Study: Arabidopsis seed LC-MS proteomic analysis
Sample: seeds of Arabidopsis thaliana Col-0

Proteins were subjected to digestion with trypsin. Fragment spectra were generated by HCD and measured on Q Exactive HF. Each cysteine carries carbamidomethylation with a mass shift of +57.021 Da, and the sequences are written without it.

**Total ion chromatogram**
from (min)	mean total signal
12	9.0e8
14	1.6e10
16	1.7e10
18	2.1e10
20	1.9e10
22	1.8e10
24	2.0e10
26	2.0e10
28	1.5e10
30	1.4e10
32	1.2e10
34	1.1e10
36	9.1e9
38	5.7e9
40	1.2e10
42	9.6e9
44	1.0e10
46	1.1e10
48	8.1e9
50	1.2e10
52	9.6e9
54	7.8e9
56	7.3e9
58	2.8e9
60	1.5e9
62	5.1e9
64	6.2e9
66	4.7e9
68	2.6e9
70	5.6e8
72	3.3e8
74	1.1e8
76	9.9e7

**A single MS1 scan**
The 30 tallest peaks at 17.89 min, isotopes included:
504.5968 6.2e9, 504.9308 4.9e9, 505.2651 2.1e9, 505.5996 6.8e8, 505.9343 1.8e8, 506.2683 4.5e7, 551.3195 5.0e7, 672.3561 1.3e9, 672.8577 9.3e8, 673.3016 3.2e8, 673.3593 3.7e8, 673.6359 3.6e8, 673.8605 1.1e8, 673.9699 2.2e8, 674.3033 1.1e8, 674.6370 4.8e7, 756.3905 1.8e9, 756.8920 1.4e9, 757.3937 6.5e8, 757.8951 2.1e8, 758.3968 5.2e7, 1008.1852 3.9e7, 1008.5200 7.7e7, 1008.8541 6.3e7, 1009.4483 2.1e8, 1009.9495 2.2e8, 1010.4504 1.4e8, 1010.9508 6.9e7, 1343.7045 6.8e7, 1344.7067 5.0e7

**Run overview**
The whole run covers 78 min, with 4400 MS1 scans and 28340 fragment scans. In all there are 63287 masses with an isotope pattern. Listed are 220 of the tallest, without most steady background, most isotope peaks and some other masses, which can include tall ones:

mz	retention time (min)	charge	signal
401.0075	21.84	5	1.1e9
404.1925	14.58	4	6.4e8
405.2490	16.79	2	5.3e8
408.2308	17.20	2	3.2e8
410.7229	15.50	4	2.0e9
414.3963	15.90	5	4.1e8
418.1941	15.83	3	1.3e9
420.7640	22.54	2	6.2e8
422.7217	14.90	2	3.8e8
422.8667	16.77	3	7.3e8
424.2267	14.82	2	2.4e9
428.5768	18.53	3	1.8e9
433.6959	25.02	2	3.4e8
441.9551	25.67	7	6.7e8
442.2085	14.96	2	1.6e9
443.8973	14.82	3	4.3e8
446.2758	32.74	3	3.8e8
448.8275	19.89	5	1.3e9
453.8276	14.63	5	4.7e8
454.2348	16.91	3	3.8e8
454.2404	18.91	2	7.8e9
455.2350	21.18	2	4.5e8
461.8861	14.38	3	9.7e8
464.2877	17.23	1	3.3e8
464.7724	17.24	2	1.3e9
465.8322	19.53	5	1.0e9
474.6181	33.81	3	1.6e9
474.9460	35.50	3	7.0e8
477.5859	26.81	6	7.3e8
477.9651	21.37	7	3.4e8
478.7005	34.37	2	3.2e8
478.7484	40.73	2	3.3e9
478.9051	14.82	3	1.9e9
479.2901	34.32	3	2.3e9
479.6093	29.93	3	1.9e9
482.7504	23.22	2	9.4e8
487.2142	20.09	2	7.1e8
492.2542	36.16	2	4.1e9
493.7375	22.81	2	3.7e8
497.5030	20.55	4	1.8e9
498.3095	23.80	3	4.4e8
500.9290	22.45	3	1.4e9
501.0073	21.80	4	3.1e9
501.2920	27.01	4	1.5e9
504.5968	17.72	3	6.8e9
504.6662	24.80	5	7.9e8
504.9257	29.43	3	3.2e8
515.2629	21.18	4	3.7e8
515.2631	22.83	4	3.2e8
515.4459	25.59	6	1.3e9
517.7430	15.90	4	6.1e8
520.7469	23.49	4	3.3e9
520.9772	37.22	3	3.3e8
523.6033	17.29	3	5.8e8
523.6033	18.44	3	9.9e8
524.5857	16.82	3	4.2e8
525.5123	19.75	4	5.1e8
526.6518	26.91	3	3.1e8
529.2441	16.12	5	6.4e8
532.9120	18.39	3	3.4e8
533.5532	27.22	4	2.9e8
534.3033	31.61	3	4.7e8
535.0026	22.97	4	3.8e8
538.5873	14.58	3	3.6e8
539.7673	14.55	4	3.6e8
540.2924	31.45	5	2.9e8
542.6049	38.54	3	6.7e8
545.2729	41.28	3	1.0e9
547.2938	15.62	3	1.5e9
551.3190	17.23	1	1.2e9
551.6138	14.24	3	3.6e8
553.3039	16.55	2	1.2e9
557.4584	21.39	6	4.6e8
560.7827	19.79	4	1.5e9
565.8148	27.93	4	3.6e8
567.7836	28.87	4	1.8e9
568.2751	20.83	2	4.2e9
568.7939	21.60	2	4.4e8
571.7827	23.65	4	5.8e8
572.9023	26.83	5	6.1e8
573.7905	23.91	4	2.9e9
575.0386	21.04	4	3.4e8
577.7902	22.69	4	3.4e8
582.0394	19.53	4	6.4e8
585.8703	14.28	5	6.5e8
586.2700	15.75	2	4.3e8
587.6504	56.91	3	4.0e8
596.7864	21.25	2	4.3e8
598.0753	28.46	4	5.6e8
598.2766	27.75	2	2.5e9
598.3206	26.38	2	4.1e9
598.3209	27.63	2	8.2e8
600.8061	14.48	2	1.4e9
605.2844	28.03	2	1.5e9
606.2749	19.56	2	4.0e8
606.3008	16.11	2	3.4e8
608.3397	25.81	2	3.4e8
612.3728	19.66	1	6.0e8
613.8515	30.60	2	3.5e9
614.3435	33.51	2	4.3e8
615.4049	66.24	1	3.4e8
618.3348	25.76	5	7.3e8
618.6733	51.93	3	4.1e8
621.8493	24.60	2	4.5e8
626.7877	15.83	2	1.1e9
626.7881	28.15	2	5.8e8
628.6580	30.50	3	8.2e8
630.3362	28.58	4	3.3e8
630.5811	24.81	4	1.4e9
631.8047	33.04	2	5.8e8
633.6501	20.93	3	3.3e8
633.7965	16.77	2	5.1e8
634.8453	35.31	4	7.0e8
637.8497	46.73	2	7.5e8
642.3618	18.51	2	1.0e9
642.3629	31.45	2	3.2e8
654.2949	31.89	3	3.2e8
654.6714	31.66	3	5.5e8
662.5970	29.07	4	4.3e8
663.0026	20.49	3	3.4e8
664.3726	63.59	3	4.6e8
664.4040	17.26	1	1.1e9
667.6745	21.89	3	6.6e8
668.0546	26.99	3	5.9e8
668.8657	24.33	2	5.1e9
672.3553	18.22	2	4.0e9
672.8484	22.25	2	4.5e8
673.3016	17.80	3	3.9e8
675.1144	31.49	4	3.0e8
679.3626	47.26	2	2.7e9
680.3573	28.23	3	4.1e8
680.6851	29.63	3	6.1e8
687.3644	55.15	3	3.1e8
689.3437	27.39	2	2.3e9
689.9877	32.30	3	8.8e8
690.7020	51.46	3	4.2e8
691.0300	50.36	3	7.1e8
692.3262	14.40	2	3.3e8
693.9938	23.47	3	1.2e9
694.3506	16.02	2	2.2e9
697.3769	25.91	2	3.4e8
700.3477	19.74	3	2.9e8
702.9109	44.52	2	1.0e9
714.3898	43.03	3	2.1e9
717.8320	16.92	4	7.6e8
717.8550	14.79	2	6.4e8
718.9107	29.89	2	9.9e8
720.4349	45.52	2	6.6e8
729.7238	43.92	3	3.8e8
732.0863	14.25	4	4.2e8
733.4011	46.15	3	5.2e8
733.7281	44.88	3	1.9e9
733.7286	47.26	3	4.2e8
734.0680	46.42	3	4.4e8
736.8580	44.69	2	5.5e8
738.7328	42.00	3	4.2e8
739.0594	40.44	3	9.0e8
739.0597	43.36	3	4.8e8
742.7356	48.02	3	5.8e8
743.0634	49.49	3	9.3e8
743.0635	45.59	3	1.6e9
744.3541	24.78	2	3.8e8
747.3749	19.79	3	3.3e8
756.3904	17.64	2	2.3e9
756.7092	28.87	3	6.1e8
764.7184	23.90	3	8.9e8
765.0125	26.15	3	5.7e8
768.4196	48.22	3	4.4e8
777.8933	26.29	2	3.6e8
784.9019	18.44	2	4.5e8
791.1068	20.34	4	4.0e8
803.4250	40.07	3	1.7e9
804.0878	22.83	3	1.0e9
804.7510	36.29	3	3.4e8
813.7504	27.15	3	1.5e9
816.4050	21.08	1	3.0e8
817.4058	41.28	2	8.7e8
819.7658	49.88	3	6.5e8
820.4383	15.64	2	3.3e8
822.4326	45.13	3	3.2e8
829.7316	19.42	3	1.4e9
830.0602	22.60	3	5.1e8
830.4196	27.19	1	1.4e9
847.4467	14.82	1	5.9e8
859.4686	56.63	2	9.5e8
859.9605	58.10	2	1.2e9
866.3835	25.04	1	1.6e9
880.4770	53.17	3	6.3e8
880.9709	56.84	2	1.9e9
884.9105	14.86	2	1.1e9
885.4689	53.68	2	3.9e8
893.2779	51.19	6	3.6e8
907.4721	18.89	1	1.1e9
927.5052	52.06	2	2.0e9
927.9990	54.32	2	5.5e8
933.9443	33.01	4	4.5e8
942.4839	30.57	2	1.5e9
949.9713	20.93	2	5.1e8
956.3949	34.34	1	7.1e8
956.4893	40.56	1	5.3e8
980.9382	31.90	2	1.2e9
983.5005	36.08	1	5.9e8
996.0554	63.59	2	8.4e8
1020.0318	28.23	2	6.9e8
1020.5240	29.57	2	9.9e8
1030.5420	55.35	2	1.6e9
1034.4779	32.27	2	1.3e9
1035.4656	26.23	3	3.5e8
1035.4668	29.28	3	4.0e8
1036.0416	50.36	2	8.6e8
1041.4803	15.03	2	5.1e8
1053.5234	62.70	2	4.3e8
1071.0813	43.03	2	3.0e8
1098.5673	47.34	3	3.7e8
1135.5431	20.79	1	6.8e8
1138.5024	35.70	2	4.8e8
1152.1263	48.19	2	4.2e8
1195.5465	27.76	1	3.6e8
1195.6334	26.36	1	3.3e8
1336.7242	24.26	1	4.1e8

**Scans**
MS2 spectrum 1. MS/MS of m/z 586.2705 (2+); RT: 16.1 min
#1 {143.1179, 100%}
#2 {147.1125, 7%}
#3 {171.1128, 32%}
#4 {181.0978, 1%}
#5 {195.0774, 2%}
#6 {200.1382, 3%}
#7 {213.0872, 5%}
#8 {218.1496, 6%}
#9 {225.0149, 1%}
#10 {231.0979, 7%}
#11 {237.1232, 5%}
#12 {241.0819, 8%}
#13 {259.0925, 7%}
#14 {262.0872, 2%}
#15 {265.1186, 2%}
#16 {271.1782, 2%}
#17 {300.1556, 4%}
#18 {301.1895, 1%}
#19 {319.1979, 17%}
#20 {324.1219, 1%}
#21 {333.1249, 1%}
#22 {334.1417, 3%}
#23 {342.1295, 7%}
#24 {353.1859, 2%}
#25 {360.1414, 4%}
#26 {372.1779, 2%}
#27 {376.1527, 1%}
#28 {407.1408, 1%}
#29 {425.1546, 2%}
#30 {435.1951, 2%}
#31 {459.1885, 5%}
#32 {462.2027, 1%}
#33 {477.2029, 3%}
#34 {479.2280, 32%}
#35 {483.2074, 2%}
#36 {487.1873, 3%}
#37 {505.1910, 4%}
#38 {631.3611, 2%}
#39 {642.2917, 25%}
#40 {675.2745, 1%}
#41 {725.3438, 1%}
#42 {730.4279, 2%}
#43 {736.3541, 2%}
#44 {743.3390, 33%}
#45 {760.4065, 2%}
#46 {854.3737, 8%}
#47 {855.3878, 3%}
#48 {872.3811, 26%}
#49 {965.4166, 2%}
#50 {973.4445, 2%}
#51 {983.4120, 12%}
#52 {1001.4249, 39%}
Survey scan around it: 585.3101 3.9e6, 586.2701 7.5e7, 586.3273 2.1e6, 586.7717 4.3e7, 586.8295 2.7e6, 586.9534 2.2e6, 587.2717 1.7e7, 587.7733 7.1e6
Candidates, best first:
1. GIEETYCTAK (0.99)
Source protein: 12S seed storage protein CRD (CRD, Q9ZWA9)
Assigned peaks: 143.12 is a2, 147.11 is y1, 171.11 is b2, 200.14 is y2-H2O, 213.09 is int ET-H2O, 218.15 is y2, 231.10 is int ET, 237.12 is int TY-CO, 241.08 is int EE-H2O, 259.09 is int EE, 262.09 is int CT, 265.12 is int TY, 300.16 is b3, 301.19 is y3-H2O, 319.20 is y3, 333.12 is int CTA, 342.13 is int EET-H2O, 360.14 is int EET, 372.18 is int IEE, 462.20 is y4-NH3, 479.23 is y4, 642.29 is y5, 743.34 is y6, 854.37 is y7-H2O, 872.38 is y7, 983.41 is y8-H2O, 1001.42 is y8

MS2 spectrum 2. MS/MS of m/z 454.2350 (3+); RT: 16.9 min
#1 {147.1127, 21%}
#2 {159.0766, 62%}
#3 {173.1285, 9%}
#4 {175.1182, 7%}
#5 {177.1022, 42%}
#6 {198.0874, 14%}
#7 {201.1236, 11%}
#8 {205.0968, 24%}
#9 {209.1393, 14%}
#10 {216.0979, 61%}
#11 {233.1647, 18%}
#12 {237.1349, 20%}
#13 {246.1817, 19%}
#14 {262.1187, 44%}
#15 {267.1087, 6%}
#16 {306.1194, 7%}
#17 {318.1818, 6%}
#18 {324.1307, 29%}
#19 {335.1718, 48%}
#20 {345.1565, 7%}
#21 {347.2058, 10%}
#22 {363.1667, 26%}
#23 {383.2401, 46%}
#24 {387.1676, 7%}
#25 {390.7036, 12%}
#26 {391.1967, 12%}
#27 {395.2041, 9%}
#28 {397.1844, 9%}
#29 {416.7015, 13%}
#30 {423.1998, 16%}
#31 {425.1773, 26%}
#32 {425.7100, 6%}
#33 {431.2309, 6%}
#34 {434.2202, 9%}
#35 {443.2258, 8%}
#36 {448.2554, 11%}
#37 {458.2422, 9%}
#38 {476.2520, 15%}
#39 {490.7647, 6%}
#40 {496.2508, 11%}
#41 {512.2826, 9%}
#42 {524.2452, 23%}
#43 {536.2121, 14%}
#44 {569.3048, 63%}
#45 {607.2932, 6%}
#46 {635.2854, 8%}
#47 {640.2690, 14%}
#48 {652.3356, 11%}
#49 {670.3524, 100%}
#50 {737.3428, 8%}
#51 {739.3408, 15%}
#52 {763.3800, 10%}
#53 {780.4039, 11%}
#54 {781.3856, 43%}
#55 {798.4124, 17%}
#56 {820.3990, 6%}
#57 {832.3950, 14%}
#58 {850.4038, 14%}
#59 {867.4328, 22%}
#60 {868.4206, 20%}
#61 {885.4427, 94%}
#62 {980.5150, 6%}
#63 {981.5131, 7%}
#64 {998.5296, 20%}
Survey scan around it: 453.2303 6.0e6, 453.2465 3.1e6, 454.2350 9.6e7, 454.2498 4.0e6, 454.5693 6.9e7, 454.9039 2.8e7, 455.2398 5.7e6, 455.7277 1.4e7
Candidates, best first:
1. TGGFLSQTGEHVK (0.99)
Source protein: Late embryogenesis abundant protein 29 (LEA29, Q9LW12)
Assigned peaks: 147.11 is y1, 159.08 is b2, 173.13 is int LS-CO, 177.10 is int GF-CO, 198.09 is b3-H2O, 201.12 is int LS, 205.10 is int GF, 209.14 is int HV-CO, 216.10 is b3, 237.13 is int HV, 246.18 is y2, 262.12 is int GGF, 267.11 is int EH, 306.12 is int GEH-H2O, 318.18 is int GFL, 324.13 is int GEH, 335.17 is a4, 345.16 is b4-H2O, 363.17 is b4, 383.24 is y3, 390.70 is y7-H2O++, 391.20 is y7-NH3++, 423.20 is int GEHV, 425.18 is int TGEH, 434.22 is y8-H2O++, 443.23 is y8++, 448.26 is a5, 458.24 is b5-H2O, 476.25 is b5, 490.76 is y9-H2O++, 512.28 is y4, 569.30 is y5, 652.34 is y6-H2O, 670.35 is y6, 780.40 is y7-H2O, 781.39 is y7-NH3, 798.41 is y7, 867.43 is y8-H2O, 868.42 is y8-NH3, 885.44 is y8, 980.52 is y9-H2O, 981.51 is y9-H2O M+1, 998.53 is y9

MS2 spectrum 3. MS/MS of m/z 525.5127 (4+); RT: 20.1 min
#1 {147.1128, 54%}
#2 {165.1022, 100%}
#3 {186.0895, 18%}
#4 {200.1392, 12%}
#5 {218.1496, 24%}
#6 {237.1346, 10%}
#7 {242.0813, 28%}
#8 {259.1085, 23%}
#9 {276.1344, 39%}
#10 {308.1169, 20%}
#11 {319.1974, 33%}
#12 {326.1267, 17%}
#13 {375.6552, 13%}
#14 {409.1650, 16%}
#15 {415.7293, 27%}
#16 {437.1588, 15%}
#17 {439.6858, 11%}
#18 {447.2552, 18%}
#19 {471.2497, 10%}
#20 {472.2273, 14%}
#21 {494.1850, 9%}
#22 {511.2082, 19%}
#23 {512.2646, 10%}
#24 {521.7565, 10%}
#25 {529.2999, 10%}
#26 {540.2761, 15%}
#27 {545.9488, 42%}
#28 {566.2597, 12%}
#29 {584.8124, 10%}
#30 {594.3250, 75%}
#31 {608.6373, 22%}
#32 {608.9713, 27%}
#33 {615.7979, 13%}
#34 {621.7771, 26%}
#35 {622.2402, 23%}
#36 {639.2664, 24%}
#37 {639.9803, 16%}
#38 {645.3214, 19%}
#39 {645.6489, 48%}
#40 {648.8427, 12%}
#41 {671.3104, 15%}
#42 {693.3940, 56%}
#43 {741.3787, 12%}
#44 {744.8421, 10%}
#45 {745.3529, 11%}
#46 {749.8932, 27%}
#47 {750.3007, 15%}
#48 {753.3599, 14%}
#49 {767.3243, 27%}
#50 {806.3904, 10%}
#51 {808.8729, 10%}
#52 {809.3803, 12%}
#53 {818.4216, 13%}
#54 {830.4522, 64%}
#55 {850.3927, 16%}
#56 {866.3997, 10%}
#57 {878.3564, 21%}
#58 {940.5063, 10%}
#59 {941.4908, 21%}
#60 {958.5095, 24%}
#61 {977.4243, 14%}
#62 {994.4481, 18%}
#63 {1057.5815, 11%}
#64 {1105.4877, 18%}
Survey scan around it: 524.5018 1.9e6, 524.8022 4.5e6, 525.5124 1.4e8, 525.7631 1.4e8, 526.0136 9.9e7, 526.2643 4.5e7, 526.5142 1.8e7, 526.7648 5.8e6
Candidates, best first:
1. FQGMHGQQQVQHVFQTAK (0.99)
Source protein: 2S seed storage protein 5 (SESA5, Q9FH31)
Assigned peaks: 147.11 is y1, 200.14 is y2-H2O, 218.15 is y2, 237.13 is int HV, 259.11 is b2-NH3, 276.13 is b2, 319.20 is y3, 326.13 is int GMH, 415.73 is y7++, 447.26 is y4, 471.25 is y8-NH3++, 512.26 is int QHVF, 545.95 is y14+++, 584.81 is y10-NH3++, 594.33 is y5, 608.64 is y16+++, 608.97 is y16+++ M+1, 648.84 is y11-NH3++, 693.39 is y6, 741.38 is y13-NH3++, 744.84 is b13-NH3++, 749.89 is y13++, 753.36 is b13++, 818.42 is y14++, 830.45 is y7, 940.51 is y8-H2O, 941.49 is y8-NH3, 958.51 is y8, 1057.58 is y9

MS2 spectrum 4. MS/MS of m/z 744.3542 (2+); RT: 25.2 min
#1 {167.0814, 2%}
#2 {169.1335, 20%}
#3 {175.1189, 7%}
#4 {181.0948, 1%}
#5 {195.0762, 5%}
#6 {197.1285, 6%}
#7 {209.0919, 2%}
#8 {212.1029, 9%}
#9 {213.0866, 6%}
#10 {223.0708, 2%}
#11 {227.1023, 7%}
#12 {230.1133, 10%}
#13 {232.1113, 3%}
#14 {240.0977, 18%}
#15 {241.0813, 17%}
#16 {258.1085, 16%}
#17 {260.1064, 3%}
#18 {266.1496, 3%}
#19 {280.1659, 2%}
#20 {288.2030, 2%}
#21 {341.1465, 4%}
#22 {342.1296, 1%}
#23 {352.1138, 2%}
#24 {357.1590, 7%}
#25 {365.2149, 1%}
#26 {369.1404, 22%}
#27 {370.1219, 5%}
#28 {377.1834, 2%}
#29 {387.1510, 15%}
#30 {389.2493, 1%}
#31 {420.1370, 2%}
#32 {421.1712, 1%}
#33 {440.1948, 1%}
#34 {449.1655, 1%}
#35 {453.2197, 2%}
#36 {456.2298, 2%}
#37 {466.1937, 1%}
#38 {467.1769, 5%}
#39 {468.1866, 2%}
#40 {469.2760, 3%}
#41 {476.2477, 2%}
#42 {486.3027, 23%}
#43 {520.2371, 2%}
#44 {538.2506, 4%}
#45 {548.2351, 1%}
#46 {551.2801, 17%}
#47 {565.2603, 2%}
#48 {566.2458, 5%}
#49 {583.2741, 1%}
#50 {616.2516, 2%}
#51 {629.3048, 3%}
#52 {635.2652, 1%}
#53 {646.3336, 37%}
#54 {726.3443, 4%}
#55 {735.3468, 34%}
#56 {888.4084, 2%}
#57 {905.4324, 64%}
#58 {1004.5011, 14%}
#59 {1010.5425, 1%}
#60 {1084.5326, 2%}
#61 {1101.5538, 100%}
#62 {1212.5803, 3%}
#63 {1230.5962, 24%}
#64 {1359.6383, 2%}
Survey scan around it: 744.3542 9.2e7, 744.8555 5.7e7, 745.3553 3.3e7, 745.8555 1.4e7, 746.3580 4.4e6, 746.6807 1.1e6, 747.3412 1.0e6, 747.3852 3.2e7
Candidates, best first:
1. QEEPVCVCPTLR (0.99)
Source protein: 2S seed storage protein 2 (AT2S2, P15458) (or a close relative)
Assigned peaks: 169.13 is int PV-CO, 175.12 is y1, 197.13 is int PV, 209.09 is int EP-H2O, 227.10 is int EP, 230.11 is a2, 232.11 is int VC-CO, 240.10 is b2-H2O, 241.08 is b2-NH3, 258.11 is b2, 260.11 is int VC, 288.20 is y2, 357.16 is int PVC, 369.14 is b3-H2O, 370.12 is b3-NH3, 387.15 is b3, 389.25 is y3, 420.14 is int CVC, 453.22 is y7++, 456.23 is int PVCV, 466.19 is b4-H2O, 467.18 is b4-NH3, 469.28 is y4-NH3, 486.30 is y4, 551.28 is y9++, 565.26 is b5-H2O, 566.25 is b5-NH3, 583.27 is b5, 629.30 is y5-NH3, 646.33 is y5, 735.35 is precursor-H2O++, 888.41 is y7-NH3, 905.43 is y7, 1004.50 is y8, 1084.53 is y9-NH3, 1101.55 is y9, 1212.58 is y10-H2O, 1230.60 is y10, 1359.64 is y11

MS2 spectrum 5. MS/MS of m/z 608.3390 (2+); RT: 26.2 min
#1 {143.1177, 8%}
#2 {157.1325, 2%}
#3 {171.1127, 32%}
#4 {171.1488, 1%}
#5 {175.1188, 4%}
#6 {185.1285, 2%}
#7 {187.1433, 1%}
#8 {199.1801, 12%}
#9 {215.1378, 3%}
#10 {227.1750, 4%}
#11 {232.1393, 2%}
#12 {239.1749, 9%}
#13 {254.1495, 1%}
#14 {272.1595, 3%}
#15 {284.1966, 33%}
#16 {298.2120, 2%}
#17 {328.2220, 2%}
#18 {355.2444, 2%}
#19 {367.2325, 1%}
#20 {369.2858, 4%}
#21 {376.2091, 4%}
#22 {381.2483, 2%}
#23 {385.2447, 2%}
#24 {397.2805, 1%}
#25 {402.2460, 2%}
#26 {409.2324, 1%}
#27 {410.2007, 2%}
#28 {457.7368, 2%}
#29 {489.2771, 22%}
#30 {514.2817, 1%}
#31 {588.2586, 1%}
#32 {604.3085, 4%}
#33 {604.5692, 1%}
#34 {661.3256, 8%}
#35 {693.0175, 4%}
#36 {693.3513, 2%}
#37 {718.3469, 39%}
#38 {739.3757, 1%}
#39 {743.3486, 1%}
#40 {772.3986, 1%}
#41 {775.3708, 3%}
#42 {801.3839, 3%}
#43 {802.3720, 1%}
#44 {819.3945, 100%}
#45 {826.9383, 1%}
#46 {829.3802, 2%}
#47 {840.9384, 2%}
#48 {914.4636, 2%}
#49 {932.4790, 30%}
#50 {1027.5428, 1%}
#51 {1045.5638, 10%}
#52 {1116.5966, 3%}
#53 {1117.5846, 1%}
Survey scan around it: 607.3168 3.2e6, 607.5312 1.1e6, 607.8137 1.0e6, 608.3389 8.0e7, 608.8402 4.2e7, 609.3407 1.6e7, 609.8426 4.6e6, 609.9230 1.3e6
Candidates, best first:
1. VALITGGDSGIGR (0.99)
Source protein: NADPH-dependent aldehyde reductase 1, chloroplastic (ChlADR1, Q9FZ42)
Assigned peaks: 143.12 is a2, 157.13 is int AL-CO, 171.11 is b2, 175.12 is y1, 185.13 is int AL, 187.14 is int IT-CO, 199.18 is int LI-CO, 215.14 is int IT, 227.18 is int LI, 232.14 is y2, 254.15 is int ITG-H2O, 272.16 is int ITG, 284.20 is b3, 298.21 is int ALI, 328.22 is int LIT, 369.29 is a4, 385.24 is int LITG, 397.28 is b4, 402.25 is y4, 410.20 is y9++, 457.74 is y10-H2O++, 489.28 is y5, 514.28 is y11-H2O++, 604.31 is y6, 661.33 is y7, 718.35 is y8, 801.38 is y9-H2O, 802.37 is y9-NH3, 819.39 is y9, 914.46 is y10-H2O, 932.48 is y10, 1027.54 is y11-H2O, 1045.56 is y11, 1116.60 is y12

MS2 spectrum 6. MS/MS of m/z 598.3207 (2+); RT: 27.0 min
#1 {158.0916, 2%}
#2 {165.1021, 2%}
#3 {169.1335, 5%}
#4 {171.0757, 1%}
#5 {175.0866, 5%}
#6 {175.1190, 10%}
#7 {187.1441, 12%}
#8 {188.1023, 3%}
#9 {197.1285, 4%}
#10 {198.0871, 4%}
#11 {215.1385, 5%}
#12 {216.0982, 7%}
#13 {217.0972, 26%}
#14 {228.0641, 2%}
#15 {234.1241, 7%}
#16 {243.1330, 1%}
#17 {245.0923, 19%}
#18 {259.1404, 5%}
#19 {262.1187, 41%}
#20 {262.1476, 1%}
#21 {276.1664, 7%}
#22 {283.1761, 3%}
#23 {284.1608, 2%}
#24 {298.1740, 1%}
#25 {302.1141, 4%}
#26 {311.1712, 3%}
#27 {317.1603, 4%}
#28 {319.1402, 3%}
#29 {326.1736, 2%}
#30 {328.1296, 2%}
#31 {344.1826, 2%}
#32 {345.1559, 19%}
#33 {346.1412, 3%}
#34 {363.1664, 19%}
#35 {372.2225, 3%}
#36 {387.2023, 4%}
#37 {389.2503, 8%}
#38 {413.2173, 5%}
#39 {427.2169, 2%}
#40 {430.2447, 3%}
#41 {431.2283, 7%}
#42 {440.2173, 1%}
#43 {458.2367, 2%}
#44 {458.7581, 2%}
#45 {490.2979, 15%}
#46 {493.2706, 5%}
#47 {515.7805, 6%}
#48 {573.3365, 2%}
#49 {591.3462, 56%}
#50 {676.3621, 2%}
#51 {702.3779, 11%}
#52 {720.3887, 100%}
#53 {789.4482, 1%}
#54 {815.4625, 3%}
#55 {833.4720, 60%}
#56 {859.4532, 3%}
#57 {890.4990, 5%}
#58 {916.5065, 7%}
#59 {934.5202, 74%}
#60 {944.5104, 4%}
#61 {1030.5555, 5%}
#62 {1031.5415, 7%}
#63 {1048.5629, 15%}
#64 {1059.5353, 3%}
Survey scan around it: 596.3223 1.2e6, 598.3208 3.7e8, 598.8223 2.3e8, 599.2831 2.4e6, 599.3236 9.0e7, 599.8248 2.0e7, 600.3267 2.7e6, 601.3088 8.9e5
Candidates, best first:
1. FNTLETTLTR (0.99)
Source protein: 12S seed storage protein CRC (CRC, Q96318)
Assigned peaks: 158.09 is y1-NH3, 175.12 is y1, 187.14 is int TL-CO, 188.10 is int NT-CO, 197.13 is int TL-H2O, 198.09 is int NT-H2O, 215.14 is int TL, 216.10 is int NT, 234.12 is a2, 243.13 is int LE, 245.09 is b2-NH3, 259.14 is y2-NH3, 262.12 is b2, 276.17 is y2, 326.17 is int TLE-H2O, 344.18 is int TLE, 345.16 is b3-H2O, 346.14 is b3-NH3, 363.17 is b3, 372.22 is y3-NH3, 389.25 is y3, 458.24 is b4-H2O, 458.76 is y8-H2O++, 490.30 is y4, 515.78 is y9-H2O++, 573.34 is y5-H2O, 591.35 is y5, 702.38 is y6-H2O, 720.39 is y6, 815.46 is y7-H2O, 833.47 is y7, 916.51 is y8-H2O, 934.52 is y8, 1030.56 is y9-H2O, 1031.54 is y9-NH3, 1048.56 is y9

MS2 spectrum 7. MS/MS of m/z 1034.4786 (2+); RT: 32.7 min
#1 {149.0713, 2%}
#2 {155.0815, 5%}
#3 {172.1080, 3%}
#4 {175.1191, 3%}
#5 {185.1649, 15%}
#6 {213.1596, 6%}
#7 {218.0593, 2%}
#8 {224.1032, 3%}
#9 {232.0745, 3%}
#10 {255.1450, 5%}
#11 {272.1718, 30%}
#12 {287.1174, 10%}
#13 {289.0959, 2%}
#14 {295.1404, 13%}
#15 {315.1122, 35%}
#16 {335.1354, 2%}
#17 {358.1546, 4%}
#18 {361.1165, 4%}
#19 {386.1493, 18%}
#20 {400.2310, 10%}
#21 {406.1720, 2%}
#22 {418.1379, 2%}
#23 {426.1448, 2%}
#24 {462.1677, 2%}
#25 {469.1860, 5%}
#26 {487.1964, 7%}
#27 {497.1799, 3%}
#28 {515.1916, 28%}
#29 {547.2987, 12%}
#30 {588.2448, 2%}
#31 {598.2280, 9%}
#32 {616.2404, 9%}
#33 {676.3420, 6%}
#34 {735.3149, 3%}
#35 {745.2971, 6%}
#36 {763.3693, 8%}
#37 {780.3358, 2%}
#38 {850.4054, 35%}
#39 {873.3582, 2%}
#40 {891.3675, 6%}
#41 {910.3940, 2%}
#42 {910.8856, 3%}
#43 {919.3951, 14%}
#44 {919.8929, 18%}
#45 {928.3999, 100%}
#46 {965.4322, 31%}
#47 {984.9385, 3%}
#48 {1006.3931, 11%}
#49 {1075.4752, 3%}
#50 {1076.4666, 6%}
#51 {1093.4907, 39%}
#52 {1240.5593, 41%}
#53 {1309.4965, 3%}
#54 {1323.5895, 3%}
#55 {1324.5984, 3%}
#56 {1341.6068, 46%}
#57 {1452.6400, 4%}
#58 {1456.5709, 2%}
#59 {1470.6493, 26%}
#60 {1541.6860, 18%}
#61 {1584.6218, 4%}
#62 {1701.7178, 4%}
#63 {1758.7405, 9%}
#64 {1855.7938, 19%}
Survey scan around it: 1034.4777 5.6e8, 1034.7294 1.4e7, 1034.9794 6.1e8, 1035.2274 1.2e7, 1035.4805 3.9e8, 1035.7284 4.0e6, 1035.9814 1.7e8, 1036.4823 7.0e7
Candidates, best first:
1. VIPGCAETFQDSSEFQPR (0.99)
Source protein: 12S seed storage protein CRA1 (CRA1, P15455)
Assigned peaks: 155.08 is int PG, 175.12 is y1, 185.16 is a2, 213.16 is b2, 218.06 is int GC, 232.07 is int CA, 255.15 is y2-NH3, 272.17 is y2, 289.10 is int GCA, 315.11 is int PGC, 361.12 is int CAE, 386.15 is int PGCA, 400.23 is y3, 418.14 is int GCAE, 462.17 is int CAET, 515.19 is int PGCAE, 547.30 is y4, 616.24 is int PGCAET, 676.34 is y5, 763.37 is y6, 850.41 is y7, 919.40 is y16-H2O++, 919.89 is y16-NH3++, 928.40 is y16++, 965.43 is y8, 984.94 is y17++, 1075.48 is y9-H2O, 1076.47 is y9-NH3, 1093.49 is y9, 1240.56 is y10, 1323.59 is y11-H2O, 1324.60 is y11-H2O M+1, 1341.61 is y11, 1452.64 is y12-H2O, 1470.65 is y12, 1541.69 is y13, 1701.72 is y14, 1758.74 is y15, 1855.79 is y16

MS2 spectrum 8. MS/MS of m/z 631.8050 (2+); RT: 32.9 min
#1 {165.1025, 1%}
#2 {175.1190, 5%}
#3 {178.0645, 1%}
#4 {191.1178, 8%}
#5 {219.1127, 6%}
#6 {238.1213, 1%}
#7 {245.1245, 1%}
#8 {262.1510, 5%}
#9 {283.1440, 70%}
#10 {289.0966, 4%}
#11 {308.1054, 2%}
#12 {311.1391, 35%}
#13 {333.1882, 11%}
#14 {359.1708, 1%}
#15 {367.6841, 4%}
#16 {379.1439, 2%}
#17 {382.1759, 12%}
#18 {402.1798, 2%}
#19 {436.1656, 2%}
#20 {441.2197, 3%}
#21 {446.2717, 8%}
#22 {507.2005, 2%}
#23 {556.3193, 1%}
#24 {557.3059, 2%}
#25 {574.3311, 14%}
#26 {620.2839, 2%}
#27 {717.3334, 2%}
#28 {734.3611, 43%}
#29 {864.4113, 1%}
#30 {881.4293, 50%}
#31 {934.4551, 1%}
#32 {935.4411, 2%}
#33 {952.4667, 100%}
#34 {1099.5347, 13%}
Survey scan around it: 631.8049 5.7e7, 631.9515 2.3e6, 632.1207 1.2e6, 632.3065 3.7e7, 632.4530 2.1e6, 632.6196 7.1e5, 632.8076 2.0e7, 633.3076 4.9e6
Candidates, best first:
1. YFAFCQIASR (0.99)
Source protein: Vicilin-like seed storage protein At2g28490 (At2g28490, Q9SK09)
Assigned peaks: 175.12 is y1, 191.12 is int FA-CO, 219.11 is int FA, 245.12 is y2-NH3, 262.15 is y2, 283.14 is a2, 289.10 is int CQ, 308.11 is int FC, 311.14 is b2, 333.19 is y3, 359.17 is y6-NH3++, 367.68 is y6++, 379.14 is int AFC, 382.18 is b3, 402.18 is int CQI, 436.17 is int FCQ, 441.22 is y7++, 446.27 is y4, 507.20 is int AFCQ, 556.32 is y5-H2O, 557.31 is y5-NH3, 574.33 is y5, 717.33 is y6-NH3, 734.36 is y6, 864.41 is y7-NH3, 881.43 is y7, 934.46 is y8-H2O, 935.44 is y8-NH3, 952.47 is y8, 1099.53 is y9

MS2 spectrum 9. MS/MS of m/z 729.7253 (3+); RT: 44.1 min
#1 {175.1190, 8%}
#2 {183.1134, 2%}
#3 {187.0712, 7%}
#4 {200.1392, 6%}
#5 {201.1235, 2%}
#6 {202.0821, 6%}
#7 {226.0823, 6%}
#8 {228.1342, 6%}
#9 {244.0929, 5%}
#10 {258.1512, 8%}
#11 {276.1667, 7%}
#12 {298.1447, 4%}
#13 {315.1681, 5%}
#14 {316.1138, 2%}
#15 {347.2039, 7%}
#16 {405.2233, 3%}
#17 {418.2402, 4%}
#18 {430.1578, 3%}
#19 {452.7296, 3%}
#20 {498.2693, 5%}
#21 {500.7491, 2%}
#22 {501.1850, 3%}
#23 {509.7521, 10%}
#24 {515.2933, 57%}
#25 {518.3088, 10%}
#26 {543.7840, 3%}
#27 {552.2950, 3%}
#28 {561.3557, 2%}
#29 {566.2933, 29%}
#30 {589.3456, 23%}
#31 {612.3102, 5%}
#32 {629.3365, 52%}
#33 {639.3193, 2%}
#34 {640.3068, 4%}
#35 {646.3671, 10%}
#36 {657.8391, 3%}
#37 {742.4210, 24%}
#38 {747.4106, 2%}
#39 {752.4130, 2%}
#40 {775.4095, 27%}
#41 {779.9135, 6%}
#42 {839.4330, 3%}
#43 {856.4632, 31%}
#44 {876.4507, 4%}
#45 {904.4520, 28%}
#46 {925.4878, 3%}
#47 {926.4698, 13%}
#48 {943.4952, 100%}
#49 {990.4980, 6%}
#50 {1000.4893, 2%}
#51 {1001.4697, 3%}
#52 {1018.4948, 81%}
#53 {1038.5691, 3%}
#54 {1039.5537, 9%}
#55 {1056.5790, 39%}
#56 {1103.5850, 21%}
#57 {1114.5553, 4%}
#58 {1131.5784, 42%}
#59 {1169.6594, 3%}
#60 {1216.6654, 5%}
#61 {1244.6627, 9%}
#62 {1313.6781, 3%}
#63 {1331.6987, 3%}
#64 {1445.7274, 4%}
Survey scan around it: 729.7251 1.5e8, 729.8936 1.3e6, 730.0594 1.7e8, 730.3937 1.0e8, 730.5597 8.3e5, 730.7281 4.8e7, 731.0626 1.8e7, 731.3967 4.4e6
Candidates, best first:
1. RTFLAGEENLLSNLNPAATR (0.99)
Source protein: Vicilin-like seed storage protein At3g22640 (PAP85, Q9LUJ7)
Assigned peaks: 175.12 is y1, 183.11 is int LS-H2O, 187.07 is int GE, 200.14 is int NL-CO, 201.12 is int LS, 202.08 is int SN, 226.08 is int EN-H2O, 228.13 is int NL, 244.09 is int EN, 276.17 is y2, 315.17 is y6++, 316.11 is int GEE, 347.20 is y3, 405.22 is b3, 418.24 is y4, 430.16 is int GEEN, 452.73 is b8++, 498.27 is y5-NH3, 500.75 is b9-H2O++, 509.75 is b9++, 515.29 is y5, 518.31 is b4, 566.29 is b10++, 589.35 is b5, 612.31 is y6-NH3, 629.34 is y6, 646.37 is b6, 657.84 is b12-NH3++, 742.42 is y7, 747.41 is a7, 775.41 is b7, 779.91 is b14++, 839.43 is y8-NH3, 856.46 is y8, 876.45 is b16-H2O++, 904.45 is b8, 925.49 is y9-H2O, 926.47 is y9-NH3, 943.50 is y9, 990.50 is a9, 1000.49 is b9-H2O, 1001.47 is b9-NH3, 1018.49 is b9, 1038.57 is y10-H2O, 1039.55 is y10-NH3, 1056.58 is y10, 1103.59 is a10, 1114.56 is b10-NH3, 1131.58 is b10, 1169.66 is y11, 1216.67 is a11, 1244.66 is b11, 1313.68 is b12-H2O, 1331.70 is b12, 1445.73 is b13

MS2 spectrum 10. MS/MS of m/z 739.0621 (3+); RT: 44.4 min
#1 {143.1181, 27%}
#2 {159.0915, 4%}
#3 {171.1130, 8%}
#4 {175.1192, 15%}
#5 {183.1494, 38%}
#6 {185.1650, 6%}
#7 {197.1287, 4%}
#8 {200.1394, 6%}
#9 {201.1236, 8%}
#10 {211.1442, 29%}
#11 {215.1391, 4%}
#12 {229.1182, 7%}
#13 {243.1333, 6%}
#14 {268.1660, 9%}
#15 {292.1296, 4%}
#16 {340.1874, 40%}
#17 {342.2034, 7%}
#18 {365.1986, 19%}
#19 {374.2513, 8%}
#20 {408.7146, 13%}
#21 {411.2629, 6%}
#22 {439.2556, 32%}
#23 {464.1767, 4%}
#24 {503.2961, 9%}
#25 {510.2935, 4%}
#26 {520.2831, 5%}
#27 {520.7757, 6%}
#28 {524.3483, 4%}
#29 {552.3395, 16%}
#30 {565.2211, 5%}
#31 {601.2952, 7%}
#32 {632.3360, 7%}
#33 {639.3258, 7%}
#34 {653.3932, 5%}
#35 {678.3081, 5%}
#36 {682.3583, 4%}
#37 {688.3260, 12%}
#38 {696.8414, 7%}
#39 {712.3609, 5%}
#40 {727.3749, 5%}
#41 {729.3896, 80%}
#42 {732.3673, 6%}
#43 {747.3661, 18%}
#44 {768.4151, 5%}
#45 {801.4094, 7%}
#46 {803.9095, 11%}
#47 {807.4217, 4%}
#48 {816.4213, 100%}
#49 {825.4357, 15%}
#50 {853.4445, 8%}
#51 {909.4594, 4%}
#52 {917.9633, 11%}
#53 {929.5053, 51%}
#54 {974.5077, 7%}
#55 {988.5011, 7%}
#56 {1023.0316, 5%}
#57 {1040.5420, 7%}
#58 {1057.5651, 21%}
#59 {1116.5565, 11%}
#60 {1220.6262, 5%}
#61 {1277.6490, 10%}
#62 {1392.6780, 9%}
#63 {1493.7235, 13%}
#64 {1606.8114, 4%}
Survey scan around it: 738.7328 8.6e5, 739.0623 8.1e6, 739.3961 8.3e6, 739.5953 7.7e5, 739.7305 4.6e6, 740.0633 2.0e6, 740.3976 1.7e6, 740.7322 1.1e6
Candidates, best first:
1. GLPLEVITN[Deamidated]GYQISPEEAKR (0.99)
Source protein: 12S seed storage protein CRB (CRB, P15456)
Assigned peaks: 143.12 is a2, 171.11 is b2, 175.12 is y1, 183.15 is int LP-CO, 197.13 is int IT-H2O, 200.14 is int AK, 201.12 is int IS, 211.14 is int LP, 215.14 is int IT, 229.12 is int EV, 243.13 is int LE, 268.17 is b3, 292.13 is int YQ, 340.19 is int PLE, 342.20 is int LEV, 365.20 is y6++, 374.25 is y3, 408.71 is y7++, 439.26 is int PLEV, 464.18 is int N[Deamidated]GYQ, 503.30 is y4, 510.29 is b5, 520.28 is y9-H2O++, 520.78 is y9-NH3++, 552.34 is int PLEVI, 632.34 is y5, 639.33 is y11++, 682.36 is y18+++, 688.33 is y12-NH3++, 696.84 is y12++, 712.36 is y6-NH3, 729.39 is y6, 747.37 is y13++, 803.91 is y14++, 816.42 is y7, 853.44 is y15++, 917.96 is y16++, 929.51 is y8, 974.51 is y17++, 1023.03 is y18++, 1040.54 is y9-NH3, 1057.57 is y9, 1220.63 is y10, 1277.65 is y11, 1392.68 is y12, 1493.72 is y13, 1606.81 is y14

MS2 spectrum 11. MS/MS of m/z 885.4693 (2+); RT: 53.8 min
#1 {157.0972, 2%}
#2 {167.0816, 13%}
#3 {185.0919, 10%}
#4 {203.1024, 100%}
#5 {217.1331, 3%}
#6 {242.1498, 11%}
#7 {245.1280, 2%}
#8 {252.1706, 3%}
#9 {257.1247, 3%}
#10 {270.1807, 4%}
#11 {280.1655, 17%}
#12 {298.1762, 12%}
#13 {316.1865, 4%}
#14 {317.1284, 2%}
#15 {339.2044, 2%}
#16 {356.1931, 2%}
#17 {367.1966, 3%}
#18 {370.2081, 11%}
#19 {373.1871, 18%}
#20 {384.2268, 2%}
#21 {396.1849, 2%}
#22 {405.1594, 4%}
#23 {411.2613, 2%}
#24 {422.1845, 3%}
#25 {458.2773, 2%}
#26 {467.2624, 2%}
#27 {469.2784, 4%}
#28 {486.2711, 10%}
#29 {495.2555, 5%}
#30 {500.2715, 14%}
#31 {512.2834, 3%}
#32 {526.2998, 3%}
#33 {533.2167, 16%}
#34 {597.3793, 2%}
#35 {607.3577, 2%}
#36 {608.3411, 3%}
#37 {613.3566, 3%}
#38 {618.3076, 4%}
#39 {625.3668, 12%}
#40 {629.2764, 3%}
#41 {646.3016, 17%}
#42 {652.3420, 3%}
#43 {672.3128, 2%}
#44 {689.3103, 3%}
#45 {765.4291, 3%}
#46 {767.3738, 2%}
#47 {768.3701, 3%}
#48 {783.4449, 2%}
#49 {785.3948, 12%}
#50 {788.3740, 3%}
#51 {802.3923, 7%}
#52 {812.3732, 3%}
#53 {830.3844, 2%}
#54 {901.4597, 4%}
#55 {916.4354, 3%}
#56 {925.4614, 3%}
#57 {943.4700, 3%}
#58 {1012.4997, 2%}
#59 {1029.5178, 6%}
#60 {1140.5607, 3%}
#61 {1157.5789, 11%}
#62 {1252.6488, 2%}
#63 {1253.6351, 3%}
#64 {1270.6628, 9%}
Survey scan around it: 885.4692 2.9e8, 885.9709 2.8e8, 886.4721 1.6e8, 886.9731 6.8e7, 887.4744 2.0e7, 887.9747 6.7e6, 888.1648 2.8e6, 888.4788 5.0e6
Candidates, best first:
1. IQQVGVCPFQIPSIPS (0.99)
Source protein: 2S seed storage protein 4 (AT2S4, P15460)
Assigned peaks: 157.10 is int VG, 185.09 is y2-H2O, 203.10 is y2, 217.13 is int PF-CO, 242.15 is b2, 245.13 is int PF, 257.12 is int QQ, 298.18 is y3-H2O, 316.19 is y3, 317.13 is int GVC, 339.20 is int QIP, 356.19 is int QQV, 370.21 is b3, 373.19 is int PFQ, 384.23 is int QVGV, 405.16 is int CPF, 411.26 is int IPSI, 469.28 is b4, 486.27 is int PFQI, 500.27 is y5, 526.30 is b5, 533.22 is int CPFQ, 607.36 is b6-H2O, 608.34 is b6-NH3, 613.36 is y6, 625.37 is b6, 768.37 is b7-NH3, 785.39 is b7, 1012.50 is b9-NH3, 1029.52 is b9, 1140.56 is b10-NH3, 1157.58 is b10, 1252.65 is b11-H2O, 1253.64 is b11-NH3, 1270.66 is b11

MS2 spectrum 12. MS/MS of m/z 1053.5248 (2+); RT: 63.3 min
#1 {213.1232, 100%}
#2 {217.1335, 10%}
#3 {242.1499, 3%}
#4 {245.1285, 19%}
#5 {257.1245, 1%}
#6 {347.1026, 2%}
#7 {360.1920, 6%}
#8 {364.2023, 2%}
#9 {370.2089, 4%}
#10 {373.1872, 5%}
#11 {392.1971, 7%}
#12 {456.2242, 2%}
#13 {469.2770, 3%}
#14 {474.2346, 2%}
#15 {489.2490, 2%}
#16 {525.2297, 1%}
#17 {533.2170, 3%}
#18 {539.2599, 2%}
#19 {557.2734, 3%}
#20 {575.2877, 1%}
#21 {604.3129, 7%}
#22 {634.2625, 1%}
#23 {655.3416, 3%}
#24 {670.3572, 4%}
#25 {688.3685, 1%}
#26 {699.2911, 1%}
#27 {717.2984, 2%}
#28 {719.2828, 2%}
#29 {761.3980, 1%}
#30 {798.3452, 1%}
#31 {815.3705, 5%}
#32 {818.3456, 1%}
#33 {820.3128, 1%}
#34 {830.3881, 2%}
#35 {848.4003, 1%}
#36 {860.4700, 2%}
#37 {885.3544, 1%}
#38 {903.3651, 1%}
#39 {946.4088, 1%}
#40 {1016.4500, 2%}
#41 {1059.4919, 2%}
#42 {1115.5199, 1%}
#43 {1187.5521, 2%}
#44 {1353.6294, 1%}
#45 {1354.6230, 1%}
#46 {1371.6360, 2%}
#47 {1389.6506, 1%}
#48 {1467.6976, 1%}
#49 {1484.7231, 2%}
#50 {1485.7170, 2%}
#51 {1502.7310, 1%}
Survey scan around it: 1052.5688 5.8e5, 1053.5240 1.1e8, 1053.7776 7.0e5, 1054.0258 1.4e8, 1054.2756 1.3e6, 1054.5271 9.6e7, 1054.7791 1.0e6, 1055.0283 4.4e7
Candidates, best first:
1. IQQVGECPFQTTIPFFPP (0.99)
Source protein: 2S seed storage protein 3 (AT2S3, P15459) (or a close relative)
Assigned peaks: 213.12 is y2, 217.13 is int PF-CO, 242.15 is b2, 245.13 is int PF, 257.12 is int QQ, 347.10 is int GEC, 360.19 is y3, 370.21 is b3, 373.19 is int PFQ, 392.20 is int PFF, 469.28 is b4, 474.23 is int PFQT, 489.25 is y4-H2O, 533.22 is int CPFQ, 604.31 is y5, 655.34 is b6, 688.37 is int PFQTTI, 798.35 is b7-NH3, 815.37 is b7, 1059.49 is b9, 1187.55 is b10, 1371.64 is b12-H2O, 1389.65 is b12, 1484.72 is b13-H2O, 1485.72 is b13-NH3, 1502.73 is b13

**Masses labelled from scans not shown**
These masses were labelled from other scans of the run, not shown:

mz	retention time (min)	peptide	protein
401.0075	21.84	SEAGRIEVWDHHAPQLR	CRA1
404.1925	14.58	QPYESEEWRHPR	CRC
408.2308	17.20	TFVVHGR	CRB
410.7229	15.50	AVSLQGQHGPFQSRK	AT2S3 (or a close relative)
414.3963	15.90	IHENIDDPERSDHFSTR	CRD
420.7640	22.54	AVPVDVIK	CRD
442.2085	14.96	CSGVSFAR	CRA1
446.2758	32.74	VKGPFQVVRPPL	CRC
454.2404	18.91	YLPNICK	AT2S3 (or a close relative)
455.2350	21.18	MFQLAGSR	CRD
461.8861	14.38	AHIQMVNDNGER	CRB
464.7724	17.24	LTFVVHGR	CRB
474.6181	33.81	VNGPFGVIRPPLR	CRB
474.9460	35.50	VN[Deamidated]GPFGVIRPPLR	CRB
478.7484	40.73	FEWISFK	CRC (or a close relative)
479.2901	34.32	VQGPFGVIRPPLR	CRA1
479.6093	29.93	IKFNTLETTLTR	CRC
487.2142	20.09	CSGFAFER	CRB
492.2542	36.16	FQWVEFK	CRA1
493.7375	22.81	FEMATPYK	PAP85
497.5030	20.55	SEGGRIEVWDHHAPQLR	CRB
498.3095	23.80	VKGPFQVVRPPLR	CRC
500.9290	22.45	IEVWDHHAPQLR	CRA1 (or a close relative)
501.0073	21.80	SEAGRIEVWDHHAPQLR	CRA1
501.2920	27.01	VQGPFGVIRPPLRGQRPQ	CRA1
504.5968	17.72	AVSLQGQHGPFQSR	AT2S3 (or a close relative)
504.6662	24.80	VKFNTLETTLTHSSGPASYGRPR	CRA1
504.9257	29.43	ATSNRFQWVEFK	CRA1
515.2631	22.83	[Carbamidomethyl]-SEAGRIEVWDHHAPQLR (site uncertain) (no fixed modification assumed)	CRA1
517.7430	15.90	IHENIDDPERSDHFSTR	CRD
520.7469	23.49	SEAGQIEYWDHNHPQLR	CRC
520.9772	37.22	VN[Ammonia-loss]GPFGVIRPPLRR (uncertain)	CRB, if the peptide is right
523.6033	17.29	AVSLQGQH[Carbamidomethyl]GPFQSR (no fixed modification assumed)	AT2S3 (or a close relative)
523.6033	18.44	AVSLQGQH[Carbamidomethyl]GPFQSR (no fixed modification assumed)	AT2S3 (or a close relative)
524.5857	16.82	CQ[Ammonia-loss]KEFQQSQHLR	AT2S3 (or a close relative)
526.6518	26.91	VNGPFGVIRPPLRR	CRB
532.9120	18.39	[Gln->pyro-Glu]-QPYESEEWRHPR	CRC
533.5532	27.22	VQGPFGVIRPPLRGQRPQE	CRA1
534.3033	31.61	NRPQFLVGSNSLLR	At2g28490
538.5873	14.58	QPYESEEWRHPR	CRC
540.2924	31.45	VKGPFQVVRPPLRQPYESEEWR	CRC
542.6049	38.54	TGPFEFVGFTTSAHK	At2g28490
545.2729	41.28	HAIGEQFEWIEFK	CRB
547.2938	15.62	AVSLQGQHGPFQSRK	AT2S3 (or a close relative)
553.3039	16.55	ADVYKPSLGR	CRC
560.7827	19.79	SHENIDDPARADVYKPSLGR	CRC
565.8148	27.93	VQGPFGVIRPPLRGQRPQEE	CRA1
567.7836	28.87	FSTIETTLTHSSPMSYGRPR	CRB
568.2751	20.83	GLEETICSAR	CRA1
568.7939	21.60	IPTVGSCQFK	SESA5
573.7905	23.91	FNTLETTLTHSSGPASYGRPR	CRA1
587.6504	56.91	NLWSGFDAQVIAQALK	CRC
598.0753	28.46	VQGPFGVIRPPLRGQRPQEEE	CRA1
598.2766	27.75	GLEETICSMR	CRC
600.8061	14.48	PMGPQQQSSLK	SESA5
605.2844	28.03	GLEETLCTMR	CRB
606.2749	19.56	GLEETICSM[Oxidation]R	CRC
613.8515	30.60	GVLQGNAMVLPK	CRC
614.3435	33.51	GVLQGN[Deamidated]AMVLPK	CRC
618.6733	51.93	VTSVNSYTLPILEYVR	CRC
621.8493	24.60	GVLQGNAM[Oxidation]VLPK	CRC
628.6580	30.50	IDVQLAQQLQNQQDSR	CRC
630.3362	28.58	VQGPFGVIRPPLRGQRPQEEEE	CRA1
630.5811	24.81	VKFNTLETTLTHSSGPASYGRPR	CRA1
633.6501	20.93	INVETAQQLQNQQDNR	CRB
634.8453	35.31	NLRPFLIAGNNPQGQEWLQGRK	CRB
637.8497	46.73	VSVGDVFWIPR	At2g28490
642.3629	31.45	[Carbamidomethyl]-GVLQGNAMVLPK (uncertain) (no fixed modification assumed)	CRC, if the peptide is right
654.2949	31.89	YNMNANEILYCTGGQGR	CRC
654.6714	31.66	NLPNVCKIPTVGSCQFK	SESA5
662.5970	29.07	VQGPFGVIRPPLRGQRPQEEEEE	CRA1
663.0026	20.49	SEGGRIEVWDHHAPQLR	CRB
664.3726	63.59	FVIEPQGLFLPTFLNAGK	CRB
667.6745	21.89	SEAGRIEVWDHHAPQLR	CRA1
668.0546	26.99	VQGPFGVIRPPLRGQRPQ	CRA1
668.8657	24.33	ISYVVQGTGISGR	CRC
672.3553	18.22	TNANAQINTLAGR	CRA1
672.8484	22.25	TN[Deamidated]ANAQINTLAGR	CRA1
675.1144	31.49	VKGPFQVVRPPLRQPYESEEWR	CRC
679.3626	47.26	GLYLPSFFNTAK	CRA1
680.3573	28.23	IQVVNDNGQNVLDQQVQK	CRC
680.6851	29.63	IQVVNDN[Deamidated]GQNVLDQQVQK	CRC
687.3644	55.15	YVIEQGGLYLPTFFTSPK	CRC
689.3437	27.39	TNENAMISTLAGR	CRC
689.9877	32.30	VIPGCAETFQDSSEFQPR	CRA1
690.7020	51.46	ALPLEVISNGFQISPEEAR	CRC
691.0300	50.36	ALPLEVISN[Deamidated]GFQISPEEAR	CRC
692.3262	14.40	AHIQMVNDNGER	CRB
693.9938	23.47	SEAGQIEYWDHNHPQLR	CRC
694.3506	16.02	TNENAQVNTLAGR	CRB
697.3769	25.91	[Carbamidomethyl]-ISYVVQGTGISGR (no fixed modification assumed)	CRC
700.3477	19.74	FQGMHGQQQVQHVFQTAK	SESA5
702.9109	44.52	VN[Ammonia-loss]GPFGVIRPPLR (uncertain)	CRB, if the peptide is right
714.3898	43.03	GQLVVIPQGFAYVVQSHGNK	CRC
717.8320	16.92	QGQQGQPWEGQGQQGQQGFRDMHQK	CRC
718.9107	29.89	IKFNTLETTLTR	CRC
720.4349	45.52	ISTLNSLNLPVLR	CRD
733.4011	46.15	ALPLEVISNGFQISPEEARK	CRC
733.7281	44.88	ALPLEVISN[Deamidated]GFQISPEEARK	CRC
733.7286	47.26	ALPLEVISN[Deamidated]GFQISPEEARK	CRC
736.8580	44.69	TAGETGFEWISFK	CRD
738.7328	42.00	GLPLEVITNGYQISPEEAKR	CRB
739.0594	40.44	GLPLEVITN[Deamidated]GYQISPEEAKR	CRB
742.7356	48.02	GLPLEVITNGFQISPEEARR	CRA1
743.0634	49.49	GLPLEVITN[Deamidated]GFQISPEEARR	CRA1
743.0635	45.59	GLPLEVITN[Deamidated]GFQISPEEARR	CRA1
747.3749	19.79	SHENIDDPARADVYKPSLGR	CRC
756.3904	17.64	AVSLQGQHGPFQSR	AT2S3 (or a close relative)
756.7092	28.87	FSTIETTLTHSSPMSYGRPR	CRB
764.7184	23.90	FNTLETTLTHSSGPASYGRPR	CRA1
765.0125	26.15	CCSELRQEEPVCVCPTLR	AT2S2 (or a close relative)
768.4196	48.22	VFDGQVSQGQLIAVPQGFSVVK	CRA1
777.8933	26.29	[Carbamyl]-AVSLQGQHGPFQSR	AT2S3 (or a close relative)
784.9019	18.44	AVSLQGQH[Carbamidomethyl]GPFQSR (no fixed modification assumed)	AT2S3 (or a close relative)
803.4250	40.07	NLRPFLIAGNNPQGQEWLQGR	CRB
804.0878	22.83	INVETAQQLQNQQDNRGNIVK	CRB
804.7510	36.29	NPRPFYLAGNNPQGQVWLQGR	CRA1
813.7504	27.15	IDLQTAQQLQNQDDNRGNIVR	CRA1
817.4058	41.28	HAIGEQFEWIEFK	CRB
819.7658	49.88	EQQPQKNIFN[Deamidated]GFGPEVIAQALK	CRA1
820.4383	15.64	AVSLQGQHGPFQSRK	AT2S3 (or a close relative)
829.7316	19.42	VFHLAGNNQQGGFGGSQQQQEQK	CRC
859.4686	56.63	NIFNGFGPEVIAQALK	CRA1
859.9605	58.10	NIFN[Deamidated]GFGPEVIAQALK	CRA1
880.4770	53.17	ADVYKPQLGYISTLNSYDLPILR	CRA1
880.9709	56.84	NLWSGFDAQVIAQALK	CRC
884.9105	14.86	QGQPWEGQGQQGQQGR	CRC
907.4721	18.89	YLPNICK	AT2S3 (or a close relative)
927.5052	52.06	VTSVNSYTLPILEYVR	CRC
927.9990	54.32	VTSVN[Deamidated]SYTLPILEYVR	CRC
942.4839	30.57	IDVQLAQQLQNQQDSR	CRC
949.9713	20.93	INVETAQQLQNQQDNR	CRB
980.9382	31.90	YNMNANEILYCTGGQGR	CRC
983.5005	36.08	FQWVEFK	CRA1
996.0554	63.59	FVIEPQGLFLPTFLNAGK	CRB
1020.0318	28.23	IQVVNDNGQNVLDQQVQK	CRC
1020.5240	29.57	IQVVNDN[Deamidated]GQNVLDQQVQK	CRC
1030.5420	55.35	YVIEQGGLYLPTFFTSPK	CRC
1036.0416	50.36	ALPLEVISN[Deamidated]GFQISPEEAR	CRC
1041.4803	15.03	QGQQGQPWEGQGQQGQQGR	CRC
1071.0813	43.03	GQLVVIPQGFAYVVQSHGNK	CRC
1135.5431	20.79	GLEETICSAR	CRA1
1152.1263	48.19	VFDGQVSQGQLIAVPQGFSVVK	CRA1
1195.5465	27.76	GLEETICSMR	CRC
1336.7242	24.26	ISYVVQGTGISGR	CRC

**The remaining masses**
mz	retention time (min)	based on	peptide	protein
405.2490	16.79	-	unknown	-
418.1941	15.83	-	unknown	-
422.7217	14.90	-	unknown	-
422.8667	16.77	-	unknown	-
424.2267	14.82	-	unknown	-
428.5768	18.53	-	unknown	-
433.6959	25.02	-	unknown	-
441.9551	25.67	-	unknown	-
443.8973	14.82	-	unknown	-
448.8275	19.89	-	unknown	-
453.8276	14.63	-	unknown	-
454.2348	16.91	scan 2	TGGFLSQTGEHVK	LEA29
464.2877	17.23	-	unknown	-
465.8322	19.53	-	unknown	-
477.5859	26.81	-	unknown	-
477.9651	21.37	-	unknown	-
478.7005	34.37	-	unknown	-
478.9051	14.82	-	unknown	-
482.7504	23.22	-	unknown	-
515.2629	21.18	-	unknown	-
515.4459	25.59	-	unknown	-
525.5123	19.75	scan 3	FQGMHGQQQVQHVFQTAK	SESA5
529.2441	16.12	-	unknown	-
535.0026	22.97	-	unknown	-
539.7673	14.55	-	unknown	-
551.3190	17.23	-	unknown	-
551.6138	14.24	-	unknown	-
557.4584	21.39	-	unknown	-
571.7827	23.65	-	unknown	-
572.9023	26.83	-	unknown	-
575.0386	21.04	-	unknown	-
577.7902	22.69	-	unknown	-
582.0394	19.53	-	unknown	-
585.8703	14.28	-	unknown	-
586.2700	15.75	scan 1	GIEETYCTAK	CRD
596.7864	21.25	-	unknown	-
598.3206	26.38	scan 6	FNTLETTLTR	CRC
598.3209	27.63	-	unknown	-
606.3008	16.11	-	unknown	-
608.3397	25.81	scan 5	VALITGGDSGIGR	ChlADR1
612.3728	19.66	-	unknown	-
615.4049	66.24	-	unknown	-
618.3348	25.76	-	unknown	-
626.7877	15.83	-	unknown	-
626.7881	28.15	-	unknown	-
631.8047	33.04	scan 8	YFAFCQIASR	At2g28490
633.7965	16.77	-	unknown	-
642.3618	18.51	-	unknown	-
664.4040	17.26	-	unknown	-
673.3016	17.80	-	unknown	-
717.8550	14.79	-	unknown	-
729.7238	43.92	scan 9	RTFLAGEENLLSNLNPAATR	PAP85
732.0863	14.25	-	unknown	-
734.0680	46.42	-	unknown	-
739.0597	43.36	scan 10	GLPLEVITN[Deamidated]GYQISPEEAKR	CRB
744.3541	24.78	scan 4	QEEPVCVCPTLR	AT2S2 (or a close relative)
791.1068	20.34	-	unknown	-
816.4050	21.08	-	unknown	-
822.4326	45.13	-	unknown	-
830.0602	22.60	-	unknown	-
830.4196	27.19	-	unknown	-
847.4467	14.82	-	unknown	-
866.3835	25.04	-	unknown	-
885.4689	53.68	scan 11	IQQVGVCPFQIPSIPS	AT2S4
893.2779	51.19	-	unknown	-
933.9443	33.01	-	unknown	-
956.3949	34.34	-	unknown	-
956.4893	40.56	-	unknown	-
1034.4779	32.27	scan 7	VIPGCAETFQDSSEFQPR	CRA1
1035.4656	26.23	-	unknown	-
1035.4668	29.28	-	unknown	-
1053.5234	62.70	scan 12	IQQVGECPFQTTIPFFPP	AT2S3 (or a close relative)
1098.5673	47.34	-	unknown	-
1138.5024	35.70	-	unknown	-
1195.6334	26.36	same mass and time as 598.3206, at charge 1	FNTLETTLTR	CRC

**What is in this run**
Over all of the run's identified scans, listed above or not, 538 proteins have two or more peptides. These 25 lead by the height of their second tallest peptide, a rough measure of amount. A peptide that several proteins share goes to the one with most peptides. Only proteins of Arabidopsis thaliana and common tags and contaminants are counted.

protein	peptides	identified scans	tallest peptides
2S seed storage protein 3 (AT2S3, P15459)	24	318	7.8e9 6.8e9 2.0e9
12S seed storage protein CRC (CRC, Q96318)	107	1225	5.1e9 4.1e9 3.5e9
12S seed storage protein CRA1 (CRA1, P15455)	95	786	4.2e9 4.1e9 4.0e9
12S seed storage protein CRB (CRB, P15456)	69	628	2.2e9 1.8e9 1.8e9
Vicilin-like seed storage protein At2g28490 (At2g28490, Q9SK09)	30	144	7.5e8 6.7e8 5.8e8
12S seed storage protein CRD (CRD, Q9ZWA9)	38	170	6.6e8 6.2e8 6.1e8
2S seed storage protein 5 (SESA5, Q9FH31)	19	65	1.4e9 5.5e8 5.1e8
2S seed storage protein 2 (AT2S2, P15458)	7	44	5.7e8 3.8e8 1.6e8
Vicilin-like seed storage protein At3g22640 (PAP85, Q9LUJ7)	44	144	3.8e8 3.7e8 2.4e8
2S seed storage protein 4 (AT2S4, P15460)	11	53	3.9e8 2.8e8 1.6e8
F10B6.35 (Q9LQT7)	38	113	2.6e8 2.6e8 2.6e8
Defensin-like protein 13 (PDF1.1, P30224)	4	12	2.3e8 2.2e8 1.6e8
NADPH-dependent aldehyde reductase 1, chloroplastic (ChlADR1, Q9FZ42)	31	107	3.4e8 2.1e8 1.9e8
Oil body-associated protein 1A (OBAP1A, Q9ZVY7)	21	61	2.1e8 1.8e8 1.3e8
Beta-glucosidase 19 (BGLU19, Q9LIF9)	22	56	1.8e8 1.7e8 1.5e8
Late embryogenesis abundant protein 29 (LEA29, Q9LW12)	22	47	3.8e8 1.4e8 1.2e8
Aspartic proteinase A1 (APA1, O65390)	17	49	1.5e8 1.3e8 7.9e7
Bet v I/Major latex protein domain-containing protein (At1g14940, A0A178WJ24)	9	22	1.5e8 1.3e8 6.8e7
Oil body-associated protein 2A (OBAP2A, Q941A4)	19	49	1.7e8 1.1e8 9.9e7
Peptidyl-prolyl cis-trans isomerase CYP18-3 (CYP18-3, P34790)	13	40	1.5e8 1.1e8 8.2e7
Defensin-like protein 192 (ATTI7, Q42330)	5	22	2.8e8 1.1e8 7.6e7
Elongation factor 1-alpha 1 (A1, P0DH99)	22	96	2.8e8 1.0e8 9.9e7
hypothetical protein (AT9943_LOCUS9247, A0A7G2EGW6)	26	51	2.0e8 1.0e8 7.0e7
2S seed storage protein 1 (AT2S1, P15457)	11	29	1.4e8 1.0e8 6.2e7
Dehydrin Rab18 (RAB18, P30185)	12	26	1.4e8 9.8e7 3.5e7